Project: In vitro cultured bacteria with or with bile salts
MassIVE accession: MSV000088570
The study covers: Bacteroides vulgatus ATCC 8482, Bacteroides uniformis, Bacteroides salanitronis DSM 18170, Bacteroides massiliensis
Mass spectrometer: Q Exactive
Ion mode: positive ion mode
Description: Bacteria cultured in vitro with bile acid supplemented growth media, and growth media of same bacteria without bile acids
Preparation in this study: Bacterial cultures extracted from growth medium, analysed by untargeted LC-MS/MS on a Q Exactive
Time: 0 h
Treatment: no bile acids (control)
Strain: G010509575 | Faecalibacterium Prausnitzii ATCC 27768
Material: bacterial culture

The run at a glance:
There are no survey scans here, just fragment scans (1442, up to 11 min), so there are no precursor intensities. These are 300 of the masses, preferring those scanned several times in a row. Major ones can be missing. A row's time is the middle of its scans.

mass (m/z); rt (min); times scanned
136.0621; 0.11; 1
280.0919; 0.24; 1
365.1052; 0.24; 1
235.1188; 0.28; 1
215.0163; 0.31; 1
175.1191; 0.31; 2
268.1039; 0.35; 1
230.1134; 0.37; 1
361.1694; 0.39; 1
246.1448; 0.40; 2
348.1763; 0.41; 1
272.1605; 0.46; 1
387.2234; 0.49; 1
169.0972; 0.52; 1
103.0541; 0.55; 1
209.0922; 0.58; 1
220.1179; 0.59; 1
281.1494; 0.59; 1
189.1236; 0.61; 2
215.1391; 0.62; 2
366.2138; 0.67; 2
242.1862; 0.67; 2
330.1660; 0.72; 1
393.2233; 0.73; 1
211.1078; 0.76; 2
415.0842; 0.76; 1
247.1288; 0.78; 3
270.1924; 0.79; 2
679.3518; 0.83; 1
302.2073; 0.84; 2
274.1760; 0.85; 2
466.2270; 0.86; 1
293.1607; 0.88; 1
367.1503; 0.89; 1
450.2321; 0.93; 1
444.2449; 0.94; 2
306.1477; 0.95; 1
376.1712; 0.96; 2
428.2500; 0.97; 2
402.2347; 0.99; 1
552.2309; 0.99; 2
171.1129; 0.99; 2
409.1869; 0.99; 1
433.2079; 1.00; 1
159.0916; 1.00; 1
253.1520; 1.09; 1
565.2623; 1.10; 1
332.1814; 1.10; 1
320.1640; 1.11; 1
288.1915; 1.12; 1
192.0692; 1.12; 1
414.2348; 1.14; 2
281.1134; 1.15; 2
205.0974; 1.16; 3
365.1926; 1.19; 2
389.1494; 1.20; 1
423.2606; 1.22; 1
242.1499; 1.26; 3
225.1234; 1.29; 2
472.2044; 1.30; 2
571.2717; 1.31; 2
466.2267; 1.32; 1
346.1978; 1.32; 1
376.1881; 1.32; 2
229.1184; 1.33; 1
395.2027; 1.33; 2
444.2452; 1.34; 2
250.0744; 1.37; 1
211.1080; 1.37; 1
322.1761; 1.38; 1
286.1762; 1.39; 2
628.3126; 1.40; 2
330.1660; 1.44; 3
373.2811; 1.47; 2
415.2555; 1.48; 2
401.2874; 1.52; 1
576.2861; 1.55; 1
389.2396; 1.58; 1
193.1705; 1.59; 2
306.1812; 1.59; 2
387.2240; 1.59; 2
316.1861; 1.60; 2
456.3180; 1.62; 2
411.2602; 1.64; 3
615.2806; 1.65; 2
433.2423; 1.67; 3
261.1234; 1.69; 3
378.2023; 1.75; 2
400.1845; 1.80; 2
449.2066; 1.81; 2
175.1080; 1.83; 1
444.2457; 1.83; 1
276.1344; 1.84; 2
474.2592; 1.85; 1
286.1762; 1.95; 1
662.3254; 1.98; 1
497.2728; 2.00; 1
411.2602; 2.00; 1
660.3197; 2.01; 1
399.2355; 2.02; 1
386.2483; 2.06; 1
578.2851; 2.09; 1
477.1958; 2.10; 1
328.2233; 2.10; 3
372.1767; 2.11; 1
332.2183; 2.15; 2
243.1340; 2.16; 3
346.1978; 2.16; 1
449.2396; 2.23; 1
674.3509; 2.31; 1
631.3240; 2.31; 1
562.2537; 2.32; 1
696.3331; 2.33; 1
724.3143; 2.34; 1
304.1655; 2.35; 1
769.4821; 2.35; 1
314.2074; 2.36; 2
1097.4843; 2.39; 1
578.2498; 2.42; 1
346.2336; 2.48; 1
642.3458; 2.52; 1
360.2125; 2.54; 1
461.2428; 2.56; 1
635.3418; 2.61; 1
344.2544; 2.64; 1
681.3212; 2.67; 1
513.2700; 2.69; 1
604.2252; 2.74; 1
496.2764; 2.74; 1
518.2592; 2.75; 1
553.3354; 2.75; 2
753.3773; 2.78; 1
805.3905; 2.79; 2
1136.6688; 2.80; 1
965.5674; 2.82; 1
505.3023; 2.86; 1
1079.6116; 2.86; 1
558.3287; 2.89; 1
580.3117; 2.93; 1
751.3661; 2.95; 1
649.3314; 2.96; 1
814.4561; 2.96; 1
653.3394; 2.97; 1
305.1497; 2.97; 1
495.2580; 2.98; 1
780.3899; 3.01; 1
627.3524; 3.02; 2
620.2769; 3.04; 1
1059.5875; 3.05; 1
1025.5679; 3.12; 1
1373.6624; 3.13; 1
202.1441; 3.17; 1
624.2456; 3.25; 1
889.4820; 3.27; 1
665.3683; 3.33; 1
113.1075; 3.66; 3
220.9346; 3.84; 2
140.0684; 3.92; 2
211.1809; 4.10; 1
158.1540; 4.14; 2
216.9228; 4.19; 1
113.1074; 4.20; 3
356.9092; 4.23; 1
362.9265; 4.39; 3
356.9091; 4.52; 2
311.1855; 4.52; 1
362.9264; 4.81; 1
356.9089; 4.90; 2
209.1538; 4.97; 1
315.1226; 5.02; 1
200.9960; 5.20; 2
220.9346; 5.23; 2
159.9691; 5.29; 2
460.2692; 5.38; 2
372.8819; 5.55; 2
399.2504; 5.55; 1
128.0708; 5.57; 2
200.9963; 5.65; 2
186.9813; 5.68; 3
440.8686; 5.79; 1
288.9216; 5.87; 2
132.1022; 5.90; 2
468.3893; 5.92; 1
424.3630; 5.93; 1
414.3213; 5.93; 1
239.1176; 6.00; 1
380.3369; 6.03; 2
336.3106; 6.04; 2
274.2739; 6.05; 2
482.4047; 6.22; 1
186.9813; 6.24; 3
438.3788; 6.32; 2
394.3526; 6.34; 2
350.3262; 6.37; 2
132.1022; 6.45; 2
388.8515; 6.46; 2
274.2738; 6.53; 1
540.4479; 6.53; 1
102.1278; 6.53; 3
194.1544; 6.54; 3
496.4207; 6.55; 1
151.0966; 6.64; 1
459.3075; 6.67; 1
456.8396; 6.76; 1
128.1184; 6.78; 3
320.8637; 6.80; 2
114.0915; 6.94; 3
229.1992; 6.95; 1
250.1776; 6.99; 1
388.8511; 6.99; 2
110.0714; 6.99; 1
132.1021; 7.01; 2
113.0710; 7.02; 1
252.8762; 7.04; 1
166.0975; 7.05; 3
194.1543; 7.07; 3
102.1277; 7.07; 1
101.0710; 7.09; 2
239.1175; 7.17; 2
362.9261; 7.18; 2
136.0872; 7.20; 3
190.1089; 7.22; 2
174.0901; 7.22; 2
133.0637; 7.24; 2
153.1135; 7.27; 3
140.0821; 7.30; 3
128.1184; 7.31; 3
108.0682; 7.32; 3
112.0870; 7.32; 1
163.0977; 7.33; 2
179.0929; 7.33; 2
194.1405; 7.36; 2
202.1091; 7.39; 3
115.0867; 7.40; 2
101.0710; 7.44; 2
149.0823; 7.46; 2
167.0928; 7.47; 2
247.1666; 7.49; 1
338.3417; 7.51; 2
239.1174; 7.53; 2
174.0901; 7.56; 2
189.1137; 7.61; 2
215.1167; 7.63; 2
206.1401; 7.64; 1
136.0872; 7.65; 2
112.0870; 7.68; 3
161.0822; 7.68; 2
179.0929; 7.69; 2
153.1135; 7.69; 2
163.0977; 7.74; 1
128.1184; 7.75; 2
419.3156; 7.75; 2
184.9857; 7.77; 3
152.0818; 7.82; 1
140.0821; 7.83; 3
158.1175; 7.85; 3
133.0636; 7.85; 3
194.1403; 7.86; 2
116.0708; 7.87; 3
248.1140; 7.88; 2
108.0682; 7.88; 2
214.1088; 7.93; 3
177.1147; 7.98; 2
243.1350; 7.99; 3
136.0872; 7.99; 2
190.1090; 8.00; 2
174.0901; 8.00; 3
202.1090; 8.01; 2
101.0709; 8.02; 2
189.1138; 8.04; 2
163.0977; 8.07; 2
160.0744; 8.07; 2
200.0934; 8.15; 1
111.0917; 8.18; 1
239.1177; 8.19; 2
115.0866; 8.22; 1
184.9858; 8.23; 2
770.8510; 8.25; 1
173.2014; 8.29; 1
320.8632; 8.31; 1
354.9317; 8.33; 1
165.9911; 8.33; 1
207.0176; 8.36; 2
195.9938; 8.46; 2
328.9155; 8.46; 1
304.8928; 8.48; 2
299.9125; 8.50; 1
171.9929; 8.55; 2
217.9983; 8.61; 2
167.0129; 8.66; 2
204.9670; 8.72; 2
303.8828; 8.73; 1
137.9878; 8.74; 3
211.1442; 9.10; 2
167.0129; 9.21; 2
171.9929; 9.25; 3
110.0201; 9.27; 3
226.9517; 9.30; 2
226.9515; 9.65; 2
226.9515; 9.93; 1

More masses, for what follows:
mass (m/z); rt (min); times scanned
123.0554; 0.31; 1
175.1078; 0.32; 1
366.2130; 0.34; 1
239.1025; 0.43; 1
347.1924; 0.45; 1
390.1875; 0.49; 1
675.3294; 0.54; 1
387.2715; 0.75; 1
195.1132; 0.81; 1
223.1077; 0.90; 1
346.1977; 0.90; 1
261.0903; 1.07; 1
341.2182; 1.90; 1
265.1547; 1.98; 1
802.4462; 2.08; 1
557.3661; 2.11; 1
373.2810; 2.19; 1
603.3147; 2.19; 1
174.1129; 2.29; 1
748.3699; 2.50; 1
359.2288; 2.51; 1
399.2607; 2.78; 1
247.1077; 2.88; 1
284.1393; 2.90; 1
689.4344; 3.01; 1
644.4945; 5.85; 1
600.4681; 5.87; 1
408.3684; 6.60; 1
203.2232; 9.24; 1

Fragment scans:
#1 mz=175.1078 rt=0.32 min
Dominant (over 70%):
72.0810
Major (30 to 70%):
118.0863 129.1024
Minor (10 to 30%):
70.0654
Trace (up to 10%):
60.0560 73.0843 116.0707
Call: The precursor loses CH2O2 (formic acid (or H2O + CO)) to 129.1024. Characteristic ions: 72.0810 valine immonium. [M+H]+ of Gly-Val (C7H14N2O3); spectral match. CC(C)C(NC(=O)CN)C(=O)O. Class: Carboxylic acids and derivatives.

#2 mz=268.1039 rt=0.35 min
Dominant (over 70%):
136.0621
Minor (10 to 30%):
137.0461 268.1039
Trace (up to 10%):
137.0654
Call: Best structure, with high confidence: Adenosine, Nc1ncnc2c1ncn2C1OC(CO)C(O)C1O (C10H13N5O4, [M+H]+). Class: Purine nucleosides.
Structure candidates for C10H13N5O4 [M+H]+, most likely first: Adenosine, Nc1ncnc2c1ncn2C1OC(CO)C(O)C1O: 0.92 | not listed: 0.08

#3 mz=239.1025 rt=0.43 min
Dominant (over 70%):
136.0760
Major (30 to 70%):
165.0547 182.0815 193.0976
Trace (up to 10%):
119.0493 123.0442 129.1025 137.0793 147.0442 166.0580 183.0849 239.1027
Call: Putatively Gly-Tyr (C11H14N2O4, [M+H]+): NCC(=O)NC(Cc1ccc(O)cc1)C(=O)O. Compound class: Organic acids and derivatives / Carboxylic acids and derivatives.

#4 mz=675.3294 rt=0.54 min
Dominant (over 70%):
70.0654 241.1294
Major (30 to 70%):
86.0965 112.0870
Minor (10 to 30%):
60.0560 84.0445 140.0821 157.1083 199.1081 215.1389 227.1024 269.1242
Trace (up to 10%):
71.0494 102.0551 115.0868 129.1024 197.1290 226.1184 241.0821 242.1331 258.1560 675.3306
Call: [M+H]+ of C27H46N8O12; a weak lead is CC(C)CC(NC(=O)C(CCC(=O)O)NC(=O)C(N)CCCN=C(N)N)C(=O)NC(CCC(=O)O)C(=O)NC(CCC(=O)O)C(=O)O or something close to it. Class: Polypeptides.

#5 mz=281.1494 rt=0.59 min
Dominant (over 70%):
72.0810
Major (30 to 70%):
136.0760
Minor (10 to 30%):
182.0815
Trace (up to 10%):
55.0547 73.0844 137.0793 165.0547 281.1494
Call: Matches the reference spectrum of Val-Tyr. Formula C14H20N2O4, ion [M+H]+, structure CC(C)C(N)C(=O)NC(Cc1ccc(O)cc1)C(=O)O. (Organic acids and derivatives > Carboxylic acids and derivatives)

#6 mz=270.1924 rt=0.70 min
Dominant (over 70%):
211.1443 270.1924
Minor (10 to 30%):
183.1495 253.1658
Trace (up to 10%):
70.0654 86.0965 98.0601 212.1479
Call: [M+H]+ of C12H23N5O2; a weak lead is cyclo(L-Leu-Arg), CC(C)CC1NC(=O)C(CCCNC(=N)N)NC1=O or something close to it. Class: Carboxylic acids and derivatives.
Structure candidates for C12H23N5O2 [M+H]+, most likely first: cyclo(L-Leu-Arg), CC(C)CC1NC(=O)C(CCCNC(=N)N)NC1=O: 0.36 | CCC(C)C1NC(=O)C(CCCNC(=N)N)NC1=O (in silico): 0.08 | not listed: 0.56

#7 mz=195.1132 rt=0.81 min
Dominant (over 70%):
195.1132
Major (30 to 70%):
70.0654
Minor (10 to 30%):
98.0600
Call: Fragment formulas: 98.0600 C5H8NO+, 70.0654 C4H8N+. [M+H]+ of C10H14N2O2; a weak lead is O=C1C2CCCN2C(=O)C2CCCN12 or something close to it.

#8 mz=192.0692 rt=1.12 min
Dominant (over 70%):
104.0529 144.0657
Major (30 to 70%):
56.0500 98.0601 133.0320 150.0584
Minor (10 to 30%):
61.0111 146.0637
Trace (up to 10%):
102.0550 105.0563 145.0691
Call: Assigned ions: 150.0584 C5H12NO2S+, 144.0657 C6H10NO3+, 104.0529 C4H10NS+, 98.0601 C5H8NO+. Level 2: N-acetyl-dl-methionine | C7H13NO3S | [M+H]+ | S(C)CCC(NC(C)=O)C(=O)O Alternative with the same formula: CCCC(=O)NC(CS)C(=O)O. Belongs to Carboxylic acids and derivatives.

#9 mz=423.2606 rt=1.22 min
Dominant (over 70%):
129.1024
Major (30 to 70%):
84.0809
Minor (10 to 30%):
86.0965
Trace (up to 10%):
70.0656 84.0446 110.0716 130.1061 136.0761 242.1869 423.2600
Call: [M+H]+ of C21H34N4O5; a weak lead is Lys-Leu-Tyr, CC(C)CC(NC(=O)C(N)CCCCN)C(=O)NC(Cc1ccc(O)cc1)C(=O)O or something close to it. Class: Polypeptides.
Structure candidates for C21H34N4O5 [M+H]+, most likely first: Lys-Leu-Tyr, CC(C)CC(NC(=O)C(N)CCCCN)C(=O)NC(Cc1ccc(O)cc1)C(=O)O: 0.24 | Lys-Ile-Tyr, CCC(C)C(NC(=O)C(N)CCCCN)C(=O)NC(Cc1ccc(O)cc1)C(=O)O: 0.13 | Leu-Lys-Tyr, CC(C)CC(N)C(=O)NC(CCCCN)C(=O)NC(Cc1ccc(O)cc1)C(=O)O: 0.11 | not listed: 0.52

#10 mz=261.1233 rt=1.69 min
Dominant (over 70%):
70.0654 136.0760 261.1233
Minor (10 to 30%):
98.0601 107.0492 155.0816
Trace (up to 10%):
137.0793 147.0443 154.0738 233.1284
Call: [M+H]+, C14H16N2O3, O=C1NC(Cc2ccc(O)cc2)C(=O)N2CCCC12, cyclo(tyrosyl-prolyl) [level 2]. Class: Organic acids and derivatives > Carboxylic acids and derivatives.

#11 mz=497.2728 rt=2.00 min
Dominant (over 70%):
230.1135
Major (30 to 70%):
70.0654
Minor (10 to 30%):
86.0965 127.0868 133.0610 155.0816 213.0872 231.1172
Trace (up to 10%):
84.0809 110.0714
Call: [M+H]+ of C22H36N6O7; a weak lead is CCC(C)C(NC(=O)C1CCCN1C(=O)CN)C(=O)N1CCCC1C(=O)NC(CC(N)=O)C(=O)O or something close to it. Class: Polypeptides.
Structure candidates for C22H36N6O7 [M+H]+, most likely first: CCC(C)C(NC(=O)C1CCCN1C(=O)CN)C(=O)N1CCCC1C(=O)NC(CC(N)=O)C(=O)O: 0.20 | CC(C)CC(NC(=O)C1CCCN1C(=O)CN)C(=O)N1CCCC1C(=O)NC(CC(N)=O)C(=O)O (in silico): 0.06 | not listed: 0.74

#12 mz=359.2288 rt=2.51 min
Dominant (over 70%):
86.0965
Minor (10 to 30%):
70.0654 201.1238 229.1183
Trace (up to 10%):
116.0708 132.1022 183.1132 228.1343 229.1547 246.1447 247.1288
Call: [M+H]+ of C16H30N4O5; a weak lead is Leu-Asn-Ile, CCC(C)C(NC(=O)C(CC(N)=O)NC(=O)C(N)CC(C)C)C(=O)O or something close to it.
Structure candidates for C16H30N4O5 [M+H]+, most likely first: Leu-Asn-Ile, CCC(C)C(NC(=O)C(CC(N)=O)NC(=O)C(N)CC(C)C)C(=O)O: 0.17 | Ile-Asn-Ile, CCC(C)C(N)C(=O)NC(CC(N)=O)C(=O)NC(C(=O)O)C(C)CC: 0.12 | Ile-Asn-Leu, CCC(C)C(N)C(=O)NC(CC(N)=O)C(=O)NC(CC(C)C)C(=O)O: 0.07 | Leu-Asn-Leu, CC(C)CC(N)C(=O)NC(CC(N)=O)C(=O)NC(CC(C)C)C(=O)O: 0.06 | not listed: 0.58

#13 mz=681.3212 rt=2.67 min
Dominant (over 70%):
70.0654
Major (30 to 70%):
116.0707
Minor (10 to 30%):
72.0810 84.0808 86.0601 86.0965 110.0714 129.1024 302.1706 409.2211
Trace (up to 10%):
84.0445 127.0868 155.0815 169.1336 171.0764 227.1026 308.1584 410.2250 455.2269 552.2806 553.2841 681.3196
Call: [M+Na]+ of C32H46N6O9; a weak lead is CC(NC(=O)C(N)C(C)C)C(=O)N1CCCC1C(=O)NC(Cc1ccccc1)C(=O)N1CCCC1C(=O)NC(CCC(=O)O)C(=O)O or something close to it. Class: Carboxylic acids and derivatives. This ion alone may not settle the call.

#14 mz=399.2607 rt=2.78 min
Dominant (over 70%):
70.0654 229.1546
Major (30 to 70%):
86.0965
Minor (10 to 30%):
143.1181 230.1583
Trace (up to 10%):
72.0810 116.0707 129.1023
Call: Fragments: 229.1546 C11H21N2O3+, 70.0654 C4H8N+. [M+H]+ of C19H34N4O5; a weak lead is CCC(C)C(NC(=O)C1CCCN1C(=O)C(NC(=O)C(C)N)C(C)C)C(=O)O or something close to it.
Structure candidates for C19H34N4O5 [M+H]+, most likely first: CCC(C)C(NC(=O)C1CCCN1C(=O)C(NC(=O)C(C)N)C(C)C)C(=O)O: 0.36 | CC(C)CC(NC(=O)C1CCCN1C(=O)C(NC(=O)C(C)N)C(C)C)C(=O)O (in silico): 0.03 | not listed: 0.61

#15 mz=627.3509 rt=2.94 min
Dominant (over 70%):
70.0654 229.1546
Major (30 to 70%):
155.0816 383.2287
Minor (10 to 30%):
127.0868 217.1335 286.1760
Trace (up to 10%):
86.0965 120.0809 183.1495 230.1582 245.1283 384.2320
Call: Fragment formulas: 383.2287 C18H31N4O5+, 229.1546 C11H21N2O3+, 70.0654 C4H8N+. Likely Isoleucine, L-prolyl-phenylalanyl-prolylglycyl-prolyl-, CCC(C)C(NC(=O)C1CCCN1C(=O)CNC(=O)C1CCCN1C(=O)C(Cc1ccccc1)NC(=O)C1CCCN1)C(=O)O or a close isomer (C32H46N6O7, [M+H]+). Class: Polypeptides.

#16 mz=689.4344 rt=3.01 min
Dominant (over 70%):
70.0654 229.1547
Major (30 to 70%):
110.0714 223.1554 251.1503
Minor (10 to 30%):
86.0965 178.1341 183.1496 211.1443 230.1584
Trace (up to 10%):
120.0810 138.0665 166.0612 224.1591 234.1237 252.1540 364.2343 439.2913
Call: [M+H]+ of C34H56N8O7; a weak lead is CC(C)CC(NC(=O)C1CCCN1C(=O)C(CC(C)C)NC(=O)C1CCCN1C(=O)C(CC(C)C)NC(=O)C(N)Cc1cnc[nH]1)C(=O)O or something close to it.
Structure candidates for C34H56N8O7 [M+H]+, most likely first: CC(C)CC(NC(=O)C1CCCN1C(=O)C(CC(C)C)NC(=O)C1CCCN1C(=O)C(CC(C)C)NC(=O)C(N)Cc1cnc[nH]1)C(=O)O: 0.31 | CC(C)CC(N)C(=O)NC(Cc1cnc[nH]1)C(=O)NC(CC(C)C)C(=O)N1CCCC1C(=O)NC(CC(C)C)C(=O)N1CCCC1C(=O)O: 0.04 | not listed: 0.65

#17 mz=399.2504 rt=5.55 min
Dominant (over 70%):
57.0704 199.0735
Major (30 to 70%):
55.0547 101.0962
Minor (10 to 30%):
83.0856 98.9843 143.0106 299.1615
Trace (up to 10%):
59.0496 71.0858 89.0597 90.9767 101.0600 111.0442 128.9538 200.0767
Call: Fragment formulas: 299.1615 C12H28O6P+, 199.0735 C6H16O5P+, 101.0962 C6H13O+, 83.0856 C6H11+, 57.0704 C4H9+, 55.0547 C4H7+. Best structure, with high confidence: Tri(butoxyethyl)phosphate, CCCCOCCOP(=O)(OCCOCCCC)OCCOCCCC (C18H39O7P, [M+H]+). Class: Organic phosphoric acids and derivatives.
Structure candidates for C18H39O7P [M+H]+, most likely first: Tri(butoxyethyl)phosphate, CCCCOCCOP(=O)(OCCOCCCC)OCCOCCCC: 0.96 | not listed: 0.04

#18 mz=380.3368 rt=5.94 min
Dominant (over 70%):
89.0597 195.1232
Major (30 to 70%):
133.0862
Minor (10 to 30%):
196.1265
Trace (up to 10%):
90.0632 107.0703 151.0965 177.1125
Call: Assigned product ions: 195.1232 C8H19O5+, 151.0965 C6H15O4+, 107.0703 C4H11O3+. [M+NH4]+ of C20H42O5; a weak lead is 3,6,9,12-Tetraoxatetracosan-1-ol, CCCCCCCCCCCCOCCOCCOCCOCCO or something close to it. Class: Organooxygen compounds.

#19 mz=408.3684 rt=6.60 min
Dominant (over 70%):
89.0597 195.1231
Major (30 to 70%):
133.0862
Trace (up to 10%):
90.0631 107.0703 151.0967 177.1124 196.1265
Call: Assigned ions: 195.1231 C8H19O5+, 151.0967 C6H15O4+. [M+NH4]+ of C22H46O5; a weak lead is 2-[2-[2-(2-tetradecoxyethoxy)ethoxy]ethoxy]ethanol, CCCCCCCCCCCCCCOCCOCCOCCOCCO or something close to it. Class: Organooxygen compounds.

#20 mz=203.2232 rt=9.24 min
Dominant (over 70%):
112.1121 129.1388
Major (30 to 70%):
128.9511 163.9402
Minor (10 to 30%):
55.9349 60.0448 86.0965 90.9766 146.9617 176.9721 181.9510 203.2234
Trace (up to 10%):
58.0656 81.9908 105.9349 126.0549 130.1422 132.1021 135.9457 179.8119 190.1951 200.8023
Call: Likely Spermine, NCCCNCCCCNCCCN (C10H26N4, [M+H]+). Much of the strong signal is not assigned to this ion.

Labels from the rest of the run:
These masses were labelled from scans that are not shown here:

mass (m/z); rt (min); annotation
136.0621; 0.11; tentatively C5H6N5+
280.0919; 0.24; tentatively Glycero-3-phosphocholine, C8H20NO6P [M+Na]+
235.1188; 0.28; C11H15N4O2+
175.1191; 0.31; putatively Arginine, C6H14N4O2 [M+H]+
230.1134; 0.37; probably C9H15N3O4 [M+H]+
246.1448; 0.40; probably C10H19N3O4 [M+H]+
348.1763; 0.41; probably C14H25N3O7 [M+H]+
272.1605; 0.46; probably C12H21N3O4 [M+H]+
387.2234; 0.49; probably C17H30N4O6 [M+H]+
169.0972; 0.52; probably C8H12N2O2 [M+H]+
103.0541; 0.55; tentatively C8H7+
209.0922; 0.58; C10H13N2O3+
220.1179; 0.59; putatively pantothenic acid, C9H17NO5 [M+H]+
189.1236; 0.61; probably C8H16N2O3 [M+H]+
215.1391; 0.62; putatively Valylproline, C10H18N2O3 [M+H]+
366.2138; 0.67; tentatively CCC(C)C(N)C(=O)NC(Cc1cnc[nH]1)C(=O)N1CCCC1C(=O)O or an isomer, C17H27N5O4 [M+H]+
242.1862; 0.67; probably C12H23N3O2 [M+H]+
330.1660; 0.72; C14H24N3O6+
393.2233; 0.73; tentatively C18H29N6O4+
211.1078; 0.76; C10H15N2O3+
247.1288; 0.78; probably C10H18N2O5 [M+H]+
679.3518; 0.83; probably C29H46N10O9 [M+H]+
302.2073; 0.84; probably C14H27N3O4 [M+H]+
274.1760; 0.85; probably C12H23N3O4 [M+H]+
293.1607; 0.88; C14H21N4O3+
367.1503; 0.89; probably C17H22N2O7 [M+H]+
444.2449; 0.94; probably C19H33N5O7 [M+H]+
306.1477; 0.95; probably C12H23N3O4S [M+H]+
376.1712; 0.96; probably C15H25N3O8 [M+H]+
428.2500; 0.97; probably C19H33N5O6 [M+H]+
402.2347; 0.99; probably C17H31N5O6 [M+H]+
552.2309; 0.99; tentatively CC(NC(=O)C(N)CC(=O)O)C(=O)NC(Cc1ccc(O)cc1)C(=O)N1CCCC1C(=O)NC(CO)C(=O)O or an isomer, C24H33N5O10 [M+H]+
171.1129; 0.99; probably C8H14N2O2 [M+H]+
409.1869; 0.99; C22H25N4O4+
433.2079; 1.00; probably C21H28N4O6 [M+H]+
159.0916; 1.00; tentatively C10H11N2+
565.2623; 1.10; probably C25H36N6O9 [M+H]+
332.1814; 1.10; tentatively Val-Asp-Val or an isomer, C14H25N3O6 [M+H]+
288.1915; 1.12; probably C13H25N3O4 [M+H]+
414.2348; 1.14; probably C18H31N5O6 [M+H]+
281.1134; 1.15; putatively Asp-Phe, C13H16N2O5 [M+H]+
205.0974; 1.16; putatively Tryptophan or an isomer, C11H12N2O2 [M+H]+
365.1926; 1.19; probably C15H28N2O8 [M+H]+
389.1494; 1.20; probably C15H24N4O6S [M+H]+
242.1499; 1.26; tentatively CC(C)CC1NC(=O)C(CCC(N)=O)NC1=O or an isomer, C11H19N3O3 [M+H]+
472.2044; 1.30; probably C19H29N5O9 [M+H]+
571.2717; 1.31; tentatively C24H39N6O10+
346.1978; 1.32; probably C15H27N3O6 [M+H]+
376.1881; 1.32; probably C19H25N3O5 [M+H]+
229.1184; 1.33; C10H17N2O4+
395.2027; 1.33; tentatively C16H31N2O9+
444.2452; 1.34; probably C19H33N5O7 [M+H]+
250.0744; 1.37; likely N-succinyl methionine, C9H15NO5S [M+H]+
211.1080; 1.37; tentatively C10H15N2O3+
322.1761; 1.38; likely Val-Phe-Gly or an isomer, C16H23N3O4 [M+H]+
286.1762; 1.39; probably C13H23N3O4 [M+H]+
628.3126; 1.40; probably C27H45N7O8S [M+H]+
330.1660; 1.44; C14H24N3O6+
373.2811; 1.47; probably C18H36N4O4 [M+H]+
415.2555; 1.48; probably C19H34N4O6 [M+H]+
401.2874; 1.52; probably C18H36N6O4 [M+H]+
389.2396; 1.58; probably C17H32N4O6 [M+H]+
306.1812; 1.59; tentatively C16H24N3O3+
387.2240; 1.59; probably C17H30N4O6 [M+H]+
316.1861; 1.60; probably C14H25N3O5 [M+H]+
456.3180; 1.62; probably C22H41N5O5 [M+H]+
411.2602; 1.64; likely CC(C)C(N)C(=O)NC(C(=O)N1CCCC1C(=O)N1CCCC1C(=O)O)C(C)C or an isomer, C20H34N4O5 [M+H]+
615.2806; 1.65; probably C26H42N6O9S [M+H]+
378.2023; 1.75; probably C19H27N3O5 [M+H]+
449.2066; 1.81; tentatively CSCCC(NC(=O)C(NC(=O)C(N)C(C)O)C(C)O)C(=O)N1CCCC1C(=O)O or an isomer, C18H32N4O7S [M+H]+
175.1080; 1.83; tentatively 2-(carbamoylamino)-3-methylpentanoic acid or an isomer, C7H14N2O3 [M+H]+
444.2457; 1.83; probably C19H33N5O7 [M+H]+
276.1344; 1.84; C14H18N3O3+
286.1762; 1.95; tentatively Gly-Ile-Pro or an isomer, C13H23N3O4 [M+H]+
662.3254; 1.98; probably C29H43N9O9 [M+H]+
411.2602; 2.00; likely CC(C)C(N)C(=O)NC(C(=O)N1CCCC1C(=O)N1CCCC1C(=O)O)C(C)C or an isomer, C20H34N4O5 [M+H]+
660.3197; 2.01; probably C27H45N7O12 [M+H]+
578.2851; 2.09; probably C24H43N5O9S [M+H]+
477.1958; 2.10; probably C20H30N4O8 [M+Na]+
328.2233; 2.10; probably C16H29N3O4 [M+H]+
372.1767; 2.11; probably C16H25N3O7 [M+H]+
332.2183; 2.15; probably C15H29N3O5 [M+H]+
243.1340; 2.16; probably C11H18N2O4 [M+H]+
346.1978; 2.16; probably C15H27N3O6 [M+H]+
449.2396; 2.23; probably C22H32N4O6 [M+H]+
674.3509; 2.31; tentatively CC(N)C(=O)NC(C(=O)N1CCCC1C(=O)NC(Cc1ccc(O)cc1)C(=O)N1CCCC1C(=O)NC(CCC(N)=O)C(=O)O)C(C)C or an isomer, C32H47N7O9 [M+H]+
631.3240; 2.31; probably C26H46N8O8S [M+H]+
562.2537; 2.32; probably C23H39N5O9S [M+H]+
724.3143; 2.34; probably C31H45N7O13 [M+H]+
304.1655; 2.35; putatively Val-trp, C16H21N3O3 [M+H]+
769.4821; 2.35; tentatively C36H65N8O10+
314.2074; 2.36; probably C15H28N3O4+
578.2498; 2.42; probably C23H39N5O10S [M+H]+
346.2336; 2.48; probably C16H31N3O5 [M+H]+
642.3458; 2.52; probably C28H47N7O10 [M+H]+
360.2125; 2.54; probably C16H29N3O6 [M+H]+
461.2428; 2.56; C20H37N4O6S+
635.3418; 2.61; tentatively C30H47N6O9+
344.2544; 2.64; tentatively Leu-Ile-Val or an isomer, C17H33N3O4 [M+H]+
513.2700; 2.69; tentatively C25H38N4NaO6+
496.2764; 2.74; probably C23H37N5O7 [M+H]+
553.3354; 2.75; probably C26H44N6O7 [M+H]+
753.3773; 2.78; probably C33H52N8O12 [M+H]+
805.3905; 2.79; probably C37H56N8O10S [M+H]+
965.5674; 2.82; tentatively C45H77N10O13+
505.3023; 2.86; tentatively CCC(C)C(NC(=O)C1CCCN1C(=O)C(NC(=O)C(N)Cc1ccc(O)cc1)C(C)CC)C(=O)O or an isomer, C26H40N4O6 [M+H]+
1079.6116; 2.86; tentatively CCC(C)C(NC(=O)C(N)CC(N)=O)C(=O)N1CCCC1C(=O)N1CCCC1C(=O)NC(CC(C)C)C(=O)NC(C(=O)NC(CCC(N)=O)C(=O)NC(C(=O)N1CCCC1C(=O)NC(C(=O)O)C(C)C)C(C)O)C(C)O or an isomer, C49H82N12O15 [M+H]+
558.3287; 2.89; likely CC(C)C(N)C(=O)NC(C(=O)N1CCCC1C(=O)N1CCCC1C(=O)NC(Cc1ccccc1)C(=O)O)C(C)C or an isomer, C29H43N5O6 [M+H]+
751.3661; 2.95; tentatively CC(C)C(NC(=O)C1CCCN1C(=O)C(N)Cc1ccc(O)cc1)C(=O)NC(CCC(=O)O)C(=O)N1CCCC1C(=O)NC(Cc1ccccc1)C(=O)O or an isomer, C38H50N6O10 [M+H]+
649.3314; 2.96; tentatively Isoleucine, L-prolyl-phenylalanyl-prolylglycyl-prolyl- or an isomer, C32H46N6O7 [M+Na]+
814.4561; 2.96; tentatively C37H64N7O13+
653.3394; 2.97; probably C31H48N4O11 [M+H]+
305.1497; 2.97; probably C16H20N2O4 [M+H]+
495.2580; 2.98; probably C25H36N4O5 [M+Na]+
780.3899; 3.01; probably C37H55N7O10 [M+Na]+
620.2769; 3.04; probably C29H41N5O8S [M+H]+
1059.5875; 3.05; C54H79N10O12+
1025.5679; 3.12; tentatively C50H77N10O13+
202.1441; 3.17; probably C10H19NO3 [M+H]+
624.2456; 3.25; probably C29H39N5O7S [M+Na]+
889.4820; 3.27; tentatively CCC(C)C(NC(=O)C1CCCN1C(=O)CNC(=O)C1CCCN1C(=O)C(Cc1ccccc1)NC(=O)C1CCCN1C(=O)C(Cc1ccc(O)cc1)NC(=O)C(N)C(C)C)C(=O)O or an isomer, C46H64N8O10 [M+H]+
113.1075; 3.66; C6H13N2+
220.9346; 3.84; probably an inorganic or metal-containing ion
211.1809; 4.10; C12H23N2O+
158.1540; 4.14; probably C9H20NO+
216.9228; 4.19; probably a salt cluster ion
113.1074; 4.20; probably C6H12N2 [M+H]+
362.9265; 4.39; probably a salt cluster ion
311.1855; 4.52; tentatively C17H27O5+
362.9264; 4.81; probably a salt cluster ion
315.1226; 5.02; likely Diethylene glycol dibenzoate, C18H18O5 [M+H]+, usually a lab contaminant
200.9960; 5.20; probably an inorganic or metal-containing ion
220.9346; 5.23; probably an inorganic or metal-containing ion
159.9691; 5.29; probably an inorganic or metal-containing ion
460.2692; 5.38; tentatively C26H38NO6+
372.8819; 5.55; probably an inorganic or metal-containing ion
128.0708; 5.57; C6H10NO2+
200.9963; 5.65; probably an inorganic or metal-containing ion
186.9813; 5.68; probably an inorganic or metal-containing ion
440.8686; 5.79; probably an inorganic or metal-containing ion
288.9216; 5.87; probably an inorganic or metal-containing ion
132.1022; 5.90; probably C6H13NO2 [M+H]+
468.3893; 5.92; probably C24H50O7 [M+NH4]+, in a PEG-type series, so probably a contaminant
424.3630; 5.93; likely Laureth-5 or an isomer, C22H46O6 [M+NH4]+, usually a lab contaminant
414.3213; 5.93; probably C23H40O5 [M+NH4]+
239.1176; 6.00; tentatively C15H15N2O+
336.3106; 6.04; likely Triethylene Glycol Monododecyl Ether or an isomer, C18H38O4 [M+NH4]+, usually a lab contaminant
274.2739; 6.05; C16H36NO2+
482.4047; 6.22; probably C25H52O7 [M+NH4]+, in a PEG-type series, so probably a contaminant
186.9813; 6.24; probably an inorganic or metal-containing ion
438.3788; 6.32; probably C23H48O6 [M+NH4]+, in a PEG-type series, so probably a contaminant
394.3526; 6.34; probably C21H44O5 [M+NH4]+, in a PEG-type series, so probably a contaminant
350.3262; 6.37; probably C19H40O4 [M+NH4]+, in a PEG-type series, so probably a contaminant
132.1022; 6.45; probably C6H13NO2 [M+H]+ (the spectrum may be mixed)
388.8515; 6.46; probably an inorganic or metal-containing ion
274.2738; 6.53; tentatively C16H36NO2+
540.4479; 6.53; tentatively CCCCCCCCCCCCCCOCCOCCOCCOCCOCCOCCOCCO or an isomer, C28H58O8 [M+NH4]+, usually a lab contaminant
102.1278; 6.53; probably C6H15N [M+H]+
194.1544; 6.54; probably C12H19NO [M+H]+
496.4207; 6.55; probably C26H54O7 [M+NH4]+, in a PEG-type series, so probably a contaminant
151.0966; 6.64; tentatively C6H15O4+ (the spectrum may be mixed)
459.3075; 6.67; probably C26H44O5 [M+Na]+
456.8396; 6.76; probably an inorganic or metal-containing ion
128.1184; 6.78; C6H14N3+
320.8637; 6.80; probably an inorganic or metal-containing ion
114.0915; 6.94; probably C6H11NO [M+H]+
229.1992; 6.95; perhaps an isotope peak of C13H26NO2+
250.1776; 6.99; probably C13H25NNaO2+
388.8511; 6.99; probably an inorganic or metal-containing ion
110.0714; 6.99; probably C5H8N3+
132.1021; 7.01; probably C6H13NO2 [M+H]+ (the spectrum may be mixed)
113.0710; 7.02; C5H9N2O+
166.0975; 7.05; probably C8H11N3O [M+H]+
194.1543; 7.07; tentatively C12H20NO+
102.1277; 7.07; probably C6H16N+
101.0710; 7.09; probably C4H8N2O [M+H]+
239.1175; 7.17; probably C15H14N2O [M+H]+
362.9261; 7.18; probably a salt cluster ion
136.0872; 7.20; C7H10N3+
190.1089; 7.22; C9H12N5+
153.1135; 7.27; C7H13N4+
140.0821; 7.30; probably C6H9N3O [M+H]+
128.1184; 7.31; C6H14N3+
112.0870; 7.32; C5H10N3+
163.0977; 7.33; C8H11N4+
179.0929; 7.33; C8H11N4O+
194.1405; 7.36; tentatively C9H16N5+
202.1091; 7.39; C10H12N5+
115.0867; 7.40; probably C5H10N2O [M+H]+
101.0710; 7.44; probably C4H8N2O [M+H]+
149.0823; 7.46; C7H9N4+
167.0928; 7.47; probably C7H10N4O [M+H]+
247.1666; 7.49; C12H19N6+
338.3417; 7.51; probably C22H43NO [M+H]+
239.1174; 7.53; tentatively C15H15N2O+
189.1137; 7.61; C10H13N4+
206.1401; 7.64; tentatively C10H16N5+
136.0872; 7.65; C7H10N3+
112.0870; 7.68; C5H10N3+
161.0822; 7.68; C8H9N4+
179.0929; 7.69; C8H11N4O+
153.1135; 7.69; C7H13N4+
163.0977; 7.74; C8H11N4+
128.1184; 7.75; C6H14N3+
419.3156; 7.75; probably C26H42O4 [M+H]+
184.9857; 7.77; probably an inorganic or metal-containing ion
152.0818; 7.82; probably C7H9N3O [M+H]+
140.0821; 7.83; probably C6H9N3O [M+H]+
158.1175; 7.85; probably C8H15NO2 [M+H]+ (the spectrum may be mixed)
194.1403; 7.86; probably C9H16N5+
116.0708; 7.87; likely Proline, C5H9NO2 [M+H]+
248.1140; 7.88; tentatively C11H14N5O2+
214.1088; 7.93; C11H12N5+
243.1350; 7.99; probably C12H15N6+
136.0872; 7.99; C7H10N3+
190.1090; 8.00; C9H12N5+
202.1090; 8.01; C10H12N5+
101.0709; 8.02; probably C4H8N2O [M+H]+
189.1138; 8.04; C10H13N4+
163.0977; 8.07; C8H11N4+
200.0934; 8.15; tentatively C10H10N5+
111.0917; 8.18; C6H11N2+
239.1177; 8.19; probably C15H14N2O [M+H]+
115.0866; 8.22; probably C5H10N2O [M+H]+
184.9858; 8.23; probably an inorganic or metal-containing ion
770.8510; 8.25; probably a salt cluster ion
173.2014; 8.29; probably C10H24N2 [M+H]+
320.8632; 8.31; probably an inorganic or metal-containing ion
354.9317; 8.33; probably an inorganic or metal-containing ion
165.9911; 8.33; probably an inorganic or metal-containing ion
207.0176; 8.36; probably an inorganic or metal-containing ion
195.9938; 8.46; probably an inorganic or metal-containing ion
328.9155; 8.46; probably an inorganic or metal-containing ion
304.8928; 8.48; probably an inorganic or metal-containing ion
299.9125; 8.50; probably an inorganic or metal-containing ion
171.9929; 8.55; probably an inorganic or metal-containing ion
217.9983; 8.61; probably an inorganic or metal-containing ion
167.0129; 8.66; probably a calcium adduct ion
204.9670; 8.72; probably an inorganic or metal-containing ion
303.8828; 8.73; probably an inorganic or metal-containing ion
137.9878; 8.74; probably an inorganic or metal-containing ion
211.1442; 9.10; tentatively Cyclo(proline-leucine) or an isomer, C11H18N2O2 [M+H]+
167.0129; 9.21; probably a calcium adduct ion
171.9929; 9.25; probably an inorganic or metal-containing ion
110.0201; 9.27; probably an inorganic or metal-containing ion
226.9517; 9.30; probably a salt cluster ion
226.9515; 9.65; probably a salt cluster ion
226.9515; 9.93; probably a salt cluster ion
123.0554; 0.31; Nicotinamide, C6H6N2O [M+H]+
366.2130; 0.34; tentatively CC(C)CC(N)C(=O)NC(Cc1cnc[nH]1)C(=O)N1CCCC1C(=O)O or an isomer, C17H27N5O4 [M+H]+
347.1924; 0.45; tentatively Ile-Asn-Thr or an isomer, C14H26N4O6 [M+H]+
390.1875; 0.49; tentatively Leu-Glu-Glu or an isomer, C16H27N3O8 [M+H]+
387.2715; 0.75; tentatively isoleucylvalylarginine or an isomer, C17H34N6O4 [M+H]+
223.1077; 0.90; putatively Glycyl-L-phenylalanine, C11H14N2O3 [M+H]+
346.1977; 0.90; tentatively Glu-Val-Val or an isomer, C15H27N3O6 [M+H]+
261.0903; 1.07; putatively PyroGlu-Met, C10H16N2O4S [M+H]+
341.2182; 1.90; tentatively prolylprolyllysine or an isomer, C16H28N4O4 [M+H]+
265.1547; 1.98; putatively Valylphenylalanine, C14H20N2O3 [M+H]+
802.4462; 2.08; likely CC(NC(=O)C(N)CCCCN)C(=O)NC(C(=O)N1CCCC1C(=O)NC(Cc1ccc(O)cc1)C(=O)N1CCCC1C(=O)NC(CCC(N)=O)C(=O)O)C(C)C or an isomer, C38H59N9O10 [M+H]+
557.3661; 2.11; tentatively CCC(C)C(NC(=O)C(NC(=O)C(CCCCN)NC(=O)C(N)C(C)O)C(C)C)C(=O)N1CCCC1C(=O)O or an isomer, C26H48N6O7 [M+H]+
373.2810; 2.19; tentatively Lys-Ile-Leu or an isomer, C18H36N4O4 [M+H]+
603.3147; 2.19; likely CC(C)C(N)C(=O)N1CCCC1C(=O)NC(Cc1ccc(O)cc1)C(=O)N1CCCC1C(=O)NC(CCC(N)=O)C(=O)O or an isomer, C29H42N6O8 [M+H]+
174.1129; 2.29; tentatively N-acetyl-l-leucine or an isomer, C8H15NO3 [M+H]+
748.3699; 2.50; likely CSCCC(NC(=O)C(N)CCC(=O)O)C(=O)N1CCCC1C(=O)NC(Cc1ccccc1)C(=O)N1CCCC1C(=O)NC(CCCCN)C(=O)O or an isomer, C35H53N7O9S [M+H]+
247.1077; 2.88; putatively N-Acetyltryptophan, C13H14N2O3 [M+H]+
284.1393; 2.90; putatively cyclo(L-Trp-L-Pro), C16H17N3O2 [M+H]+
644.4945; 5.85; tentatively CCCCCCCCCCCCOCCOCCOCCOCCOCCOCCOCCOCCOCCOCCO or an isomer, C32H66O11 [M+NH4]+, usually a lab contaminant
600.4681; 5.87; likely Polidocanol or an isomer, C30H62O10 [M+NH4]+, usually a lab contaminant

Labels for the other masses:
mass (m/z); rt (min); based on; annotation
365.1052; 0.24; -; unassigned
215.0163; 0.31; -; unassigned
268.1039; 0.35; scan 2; Adenosine, C10H13N5O4 [M+H]+
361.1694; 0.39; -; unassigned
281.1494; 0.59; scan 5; putatively Val-Tyr, C14H20N2O4 [M+H]+
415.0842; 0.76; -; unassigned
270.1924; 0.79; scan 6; tentatively cyclo(L-Leu-Arg) or an isomer, C12H23N5O2 [M+H]+
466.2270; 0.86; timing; probably [M+Na]+ of the molecule that gives 444.2449 (C19H33N5O7)
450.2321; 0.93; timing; probably [M+Na]+ of the molecule that gives 428.2500 (C19H33N5O6)
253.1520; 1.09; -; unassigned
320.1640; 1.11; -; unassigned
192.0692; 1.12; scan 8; putatively N-acetyl-dl-methionine or an isomer, C7H13NO3S [M+H]+
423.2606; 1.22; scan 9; tentatively Lys-Leu-Tyr or an isomer, C21H34N4O5 [M+H]+
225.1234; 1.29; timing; probably [M+H-NH3]+ of the molecule that gives 242.1499 (tentatively CC(C)CC1NC(=O)C(CCC(N)=O)NC1=O or an isomer)
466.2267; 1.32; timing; probably [M+Na]+ of the molecule that gives 444.2452 (C19H33N5O7)
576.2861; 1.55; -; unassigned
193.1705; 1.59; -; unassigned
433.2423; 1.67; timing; probably [M+Na]+ of the molecule that gives 411.2602 (C20H34N4O5)
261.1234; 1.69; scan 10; putatively cyclo(tyrosyl-prolyl), C14H16N2O3 [M+H]+
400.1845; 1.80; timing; probably [M+Na]+ of the molecule that gives 378.2023 (C19H27N3O5)
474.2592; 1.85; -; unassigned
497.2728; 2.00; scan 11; tentatively CCC(C)C(NC(=O)C1CCCN1C(=O)CN)C(=O)N1CCCC1C(=O)NC(CC(N)=O)C(=O)O or an isomer, C22H36N6O7 [M+H]+
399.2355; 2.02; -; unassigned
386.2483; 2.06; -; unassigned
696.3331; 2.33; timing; probably [M+Na]+ of the molecule that gives 674.3509 (C32H47N7O9)
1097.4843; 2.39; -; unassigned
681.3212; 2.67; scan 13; tentatively CC(NC(=O)C(N)C(C)C)C(=O)N1CCCC1C(=O)NC(Cc1ccccc1)C(=O)N1CCCC1C(=O)NC(CCC(=O)O)C(=O)O or an isomer, C32H46N6O9 [M+Na]+
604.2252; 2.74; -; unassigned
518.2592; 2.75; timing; probably [M+Na]+ of the molecule that gives 496.2764 (C23H37N5O7)
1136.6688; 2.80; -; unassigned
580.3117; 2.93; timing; probably [M+Na]+ of the molecule that gives 558.3287 (C29H43N5O6)
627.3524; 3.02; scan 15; likely Isoleucine, L-prolyl-phenylalanyl-prolylglycyl-prolyl- or an isomer, C32H46N6O7 [M+H]+
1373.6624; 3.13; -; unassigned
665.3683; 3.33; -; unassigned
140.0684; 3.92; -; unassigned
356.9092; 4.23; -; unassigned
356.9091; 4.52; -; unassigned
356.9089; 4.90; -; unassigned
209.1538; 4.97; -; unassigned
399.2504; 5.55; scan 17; Tri(butoxyethyl)phosphate, C18H39O7P [M+H]+, usually a lab contaminant
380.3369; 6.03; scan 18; tentatively 3,6,9,12-Tetraoxatetracosan-1-ol or an isomer, C20H42O5 [M+NH4]+, usually a lab contaminant
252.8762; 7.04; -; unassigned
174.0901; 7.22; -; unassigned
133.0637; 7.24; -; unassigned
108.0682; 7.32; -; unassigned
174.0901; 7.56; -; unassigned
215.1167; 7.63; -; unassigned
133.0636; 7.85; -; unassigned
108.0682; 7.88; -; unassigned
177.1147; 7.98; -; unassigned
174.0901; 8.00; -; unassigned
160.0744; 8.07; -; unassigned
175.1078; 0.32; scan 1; putatively Gly-Val, C7H14N2O3 [M+H]+
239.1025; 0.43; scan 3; putatively Gly-Tyr, C11H14N2O4 [M+H]+
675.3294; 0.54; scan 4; tentatively CC(C)CC(NC(=O)C(CCC(=O)O)NC(=O)C(N)CCCN=C(N)N)C(=O)NC(CCC(=O)O)C(=O)NC(CCC(=O)O)C(=O)O or an isomer, C27H46N8O12 [M+H]+
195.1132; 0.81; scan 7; tentatively O=C1C2CCCN2C(=O)C2CCCN12 or an isomer, C10H14N2O2 [M+H]+
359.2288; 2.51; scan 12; tentatively Leu-Asn-Ile or an isomer, C16H30N4O5 [M+H]+
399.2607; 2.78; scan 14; tentatively CCC(C)C(NC(=O)C1CCCN1C(=O)C(NC(=O)C(C)N)C(C)C)C(=O)O or an isomer, C19H34N4O5 [M+H]+
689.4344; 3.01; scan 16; tentatively CC(C)CC(NC(=O)C1CCCN1C(=O)C(CC(C)C)NC(=O)C1CCCN1C(=O)C(CC(C)C)NC(=O)C(N)Cc1cnc[nH]1)C(=O)O or an isomer, C34H56N8O7 [M+H]+
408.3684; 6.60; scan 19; tentatively 2-[2-[2-(2-tetradecoxyethoxy)ethoxy]ethoxy]ethanol or an isomer, C22H46O5 [M+NH4]+, usually a lab contaminant
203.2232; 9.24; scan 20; likely Spermine, C10H26N4 [M+H]+ (the spectrum may be mixed)

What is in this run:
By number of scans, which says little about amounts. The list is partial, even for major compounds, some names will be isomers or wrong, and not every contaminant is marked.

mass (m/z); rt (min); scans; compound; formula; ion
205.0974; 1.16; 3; putatively Tryptophan or an isomer; C11H12N2O2; [M+H]+
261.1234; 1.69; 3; putatively cyclo(tyrosyl-prolyl); C14H16N2O3; [M+H]+
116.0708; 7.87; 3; likely Proline; C5H9NO2; [M+H]+
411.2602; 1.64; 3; likely CC(C)C(N)C(=O)NC(C(=O)N1CCCC1C(=O)N1CCCC1C(=O)O)C(C)C or an isomer; C20H34N4O5; [M+H]+
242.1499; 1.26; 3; tentatively CC(C)CC1NC(=O)C(CCC(N)=O)NC1=O or an isomer; C11H19N3O3; [M+H]+
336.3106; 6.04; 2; likely Triethylene Glycol Monododecyl Ether or an isomer, usually a lab contaminant; C18H38O4; [M+NH4]+
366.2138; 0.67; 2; tentatively CCC(C)C(N)C(=O)NC(Cc1cnc[nH]1)C(=O)N1CCCC1C(=O)O or an isomer; C17H27N5O4; [M+H]+
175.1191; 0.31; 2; putatively Arginine; C6H14N4O2; [M+H]+
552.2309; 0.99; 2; tentatively CC(NC(=O)C(N)CC(=O)O)C(=O)NC(Cc1ccc(O)cc1)C(=O)N1CCCC1C(=O)NC(CO)C(=O)O or an isomer; C24H33N5O10; [M+H]+
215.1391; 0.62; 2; putatively Valylproline; C10H18N2O3; [M+H]+
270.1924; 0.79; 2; tentatively cyclo(L-Leu-Arg) or an isomer; C12H23N5O2; [M+H]+
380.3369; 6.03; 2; tentatively 3,6,9,12-Tetraoxatetracosan-1-ol or an isomer, usually a lab contaminant; C20H42O5; [M+NH4]+
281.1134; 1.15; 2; putatively Asp-Phe; C13H16N2O5; [M+H]+
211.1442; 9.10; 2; tentatively Cyclo(proline-leucine) or an isomer; C11H18N2O2; [M+H]+
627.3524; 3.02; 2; likely Isoleucine, L-prolyl-phenylalanyl-prolylglycyl-prolyl- or an isomer; C32H46N6O7; [M+H]+
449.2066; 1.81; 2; tentatively CSCCC(NC(=O)C(NC(=O)C(N)C(C)O)C(C)O)C(=O)N1CCCC1C(=O)O or an isomer; C18H32N4O7S; [M+H]+
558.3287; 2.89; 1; likely CC(C)C(N)C(=O)NC(C(=O)N1CCCC1C(=O)N1CCCC1C(=O)NC(Cc1ccccc1)C(=O)O)C(C)C or an isomer; C29H43N5O6; [M+H]+
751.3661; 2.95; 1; tentatively CC(C)C(NC(=O)C1CCCN1C(=O)C(N)Cc1ccc(O)cc1)C(=O)NC(CCC(=O)O)C(=O)N1CCCC1C(=O)NC(Cc1ccccc1)C(=O)O or an isomer; C38H50N6O10; [M+H]+
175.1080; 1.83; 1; tentatively 2-(carbamoylamino)-3-methylpentanoic acid or an isomer; C7H14N2O3; [M+H]+
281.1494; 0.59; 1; putatively Val-Tyr; C14H20N2O4; [M+H]+
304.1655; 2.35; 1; putatively Val-trp; C16H21N3O3; [M+H]+
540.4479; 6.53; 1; tentatively CCCCCCCCCCCCCCOCCOCCOCCOCCOCCOCCOCCO or an isomer, usually a lab contaminant; C28H58O8; [M+NH4]+
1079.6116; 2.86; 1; tentatively CCC(C)C(NC(=O)C(N)CC(N)=O)C(=O)N1CCCC1C(=O)N1CCCC1C(=O)NC(CC(C)C)C(=O)NC(C(=O)NC(CCC(N)=O)C(=O)NC(C(=O)N1CCCC1C(=O)NC(C(=O)O)C(C)C)C(C)O)C(C)O or an isomer; C49H82N12O15; [M+H]+
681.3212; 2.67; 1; tentatively CC(NC(=O)C(N)C(C)C)C(=O)N1CCCC1C(=O)NC(Cc1ccccc1)C(=O)N1CCCC1C(=O)NC(CCC(=O)O)C(=O)O or an isomer; C32H46N6O9; [M+Na]+
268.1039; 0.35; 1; Adenosine; C10H13N5O4; [M+H]+
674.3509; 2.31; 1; tentatively CC(N)C(=O)NC(C(=O)N1CCCC1C(=O)NC(Cc1ccc(O)cc1)C(=O)N1CCCC1C(=O)NC(CCC(N)=O)C(=O)O)C(C)C or an isomer; C32H47N7O9; [M+H]+
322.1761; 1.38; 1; likely Val-Phe-Gly or an isomer; C16H23N3O4; [M+H]+
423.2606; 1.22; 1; tentatively Lys-Leu-Tyr or an isomer; C21H34N4O5; [M+H]+
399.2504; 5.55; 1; Tri(butoxyethyl)phosphate, usually a lab contaminant; C18H39O7P; [M+H]+
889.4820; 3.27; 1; tentatively CCC(C)C(NC(=O)C1CCCN1C(=O)CNC(=O)C1CCCN1C(=O)C(Cc1ccccc1)NC(=O)C1CCCN1C(=O)C(Cc1ccc(O)cc1)NC(=O)C(N)C(C)C)C(=O)O or an isomer; C46H64N8O10; [M+H]+
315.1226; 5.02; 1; likely Diethylene glycol dibenzoate, usually a lab contaminant; C18H18O5; [M+H]+
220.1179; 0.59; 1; putatively pantothenic acid; C9H17NO5; [M+H]+
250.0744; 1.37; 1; likely N-succinyl methionine; C9H15NO5S; [M+H]+
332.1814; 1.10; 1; tentatively Val-Asp-Val or an isomer; C14H25N3O6; [M+H]+
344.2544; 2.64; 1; tentatively Leu-Ile-Val or an isomer; C17H33N3O4; [M+H]+
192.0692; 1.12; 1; putatively N-acetyl-dl-methionine or an isomer; C7H13NO3S; [M+H]+
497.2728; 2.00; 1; tentatively CCC(C)C(NC(=O)C1CCCN1C(=O)CN)C(=O)N1CCCC1C(=O)NC(CC(N)=O)C(=O)O or an isomer; C22H36N6O7; [M+H]+
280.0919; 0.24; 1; tentatively Glycero-3-phosphocholine; C8H20NO6P; [M+Na]+
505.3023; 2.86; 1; tentatively CCC(C)C(NC(=O)C1CCCN1C(=O)C(NC(=O)C(N)Cc1ccc(O)cc1)C(C)CC)C(=O)O or an isomer; C26H40N4O6; [M+H]+
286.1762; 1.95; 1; tentatively Gly-Ile-Pro or an isomer; C13H23N3O4; [M+H]+
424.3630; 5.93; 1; likely Laureth-5 or an isomer, usually a lab contaminant; C22H46O6; [M+NH4]+
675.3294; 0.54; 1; tentatively CC(C)CC(NC(=O)C(CCC(=O)O)NC(=O)C(N)CCCN=C(N)N)C(=O)NC(CCC(=O)O)C(=O)NC(CCC(=O)O)C(=O)O or an isomer; C27H46N8O12; [M+H]+
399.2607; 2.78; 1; tentatively CCC(C)C(NC(=O)C1CCCN1C(=O)C(NC(=O)C(C)N)C(C)C)C(=O)O or an isomer; C19H34N4O5; [M+H]+
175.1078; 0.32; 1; putatively Gly-Val; C7H14N2O3; [M+H]+
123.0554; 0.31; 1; Nicotinamide; C6H6N2O; [M+H]+
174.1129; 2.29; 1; tentatively N-acetyl-l-leucine or an isomer; C8H15NO3; [M+H]+
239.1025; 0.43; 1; putatively Gly-Tyr; C11H14N2O4; [M+H]+
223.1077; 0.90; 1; putatively Glycyl-L-phenylalanine; C11H14N2O3; [M+H]+
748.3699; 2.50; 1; likely CSCCC(NC(=O)C(N)CCC(=O)O)C(=O)N1CCCC1C(=O)NC(Cc1ccccc1)C(=O)N1CCCC1C(=O)NC(CCCCN)C(=O)O or an isomer; C35H53N7O9S; [M+H]+
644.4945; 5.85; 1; tentatively CCCCCCCCCCCCOCCOCCOCCOCCOCCOCCOCCOCCOCCOCCO or an isomer, usually a lab contaminant; C32H66O11; [M+NH4]+
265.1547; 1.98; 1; putatively Valylphenylalanine; C14H20N2O3; [M+H]+
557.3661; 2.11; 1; tentatively CCC(C)C(NC(=O)C(NC(=O)C(CCCCN)NC(=O)C(N)C(C)O)C(C)C)C(=O)N1CCCC1C(=O)O or an isomer; C26H48N6O7; [M+H]+
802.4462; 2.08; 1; likely CC(NC(=O)C(N)CCCCN)C(=O)NC(C(=O)N1CCCC1C(=O)NC(Cc1ccc(O)cc1)C(=O)N1CCCC1C(=O)NC(CCC(N)=O)C(=O)O)C(C)C or an isomer; C38H59N9O10; [M+H]+
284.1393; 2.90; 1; putatively cyclo(L-Trp-L-Pro); C16H17N3O2; [M+H]+
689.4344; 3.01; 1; tentatively CC(C)CC(NC(=O)C1CCCN1C(=O)C(CC(C)C)NC(=O)C1CCCN1C(=O)C(CC(C)C)NC(=O)C(N)Cc1cnc[nH]1)C(=O)O or an isomer; C34H56N8O7; [M+H]+
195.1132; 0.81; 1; tentatively O=C1C2CCCN2C(=O)C2CCCN12 or an isomer; C10H14N2O2; [M+H]+
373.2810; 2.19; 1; tentatively Lys-Ile-Leu or an isomer; C18H36N4O4; [M+H]+
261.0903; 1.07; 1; putatively PyroGlu-Met; C10H16N2O4S; [M+H]+
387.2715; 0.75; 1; tentatively isoleucylvalylarginine or an isomer; C17H34N6O4; [M+H]+
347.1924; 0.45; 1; tentatively Ile-Asn-Thr or an isomer; C14H26N4O6; [M+H]+
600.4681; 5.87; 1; likely Polidocanol or an isomer, usually a lab contaminant; C30H62O10; [M+NH4]+
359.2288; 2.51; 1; tentatively Leu-Asn-Ile or an isomer; C16H30N4O5; [M+H]+
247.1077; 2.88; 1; putatively N-Acetyltryptophan; C13H14N2O3; [M+H]+
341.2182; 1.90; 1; tentatively prolylprolyllysine or an isomer; C16H28N4O4; [M+H]+
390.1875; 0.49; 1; tentatively Leu-Glu-Glu or an isomer; C16H27N3O8; [M+H]+
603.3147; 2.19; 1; likely CC(C)C(N)C(=O)N1CCCC1C(=O)NC(Cc1ccc(O)cc1)C(=O)N1CCCC1C(=O)NC(CCC(N)=O)C(=O)O or an isomer; C29H42N6O8; [M+H]+
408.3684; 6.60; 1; tentatively 2-[2-[2-(2-tetradecoxyethoxy)ethoxy]ethoxy]ethanol or an isomer, usually a lab contaminant; C22H46O5; [M+NH4]+
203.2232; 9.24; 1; likely Spermine (the spectrum may be mixed); C10H26N4; [M+H]+
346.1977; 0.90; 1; tentatively Glu-Val-Val or an isomer; C15H27N3O6; [M+H]+
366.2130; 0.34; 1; tentatively CC(C)CC(N)C(=O)NC(Cc1cnc[nH]1)C(=O)N1CCCC1C(=O)O or an isomer; C17H27N5O4; [M+H]+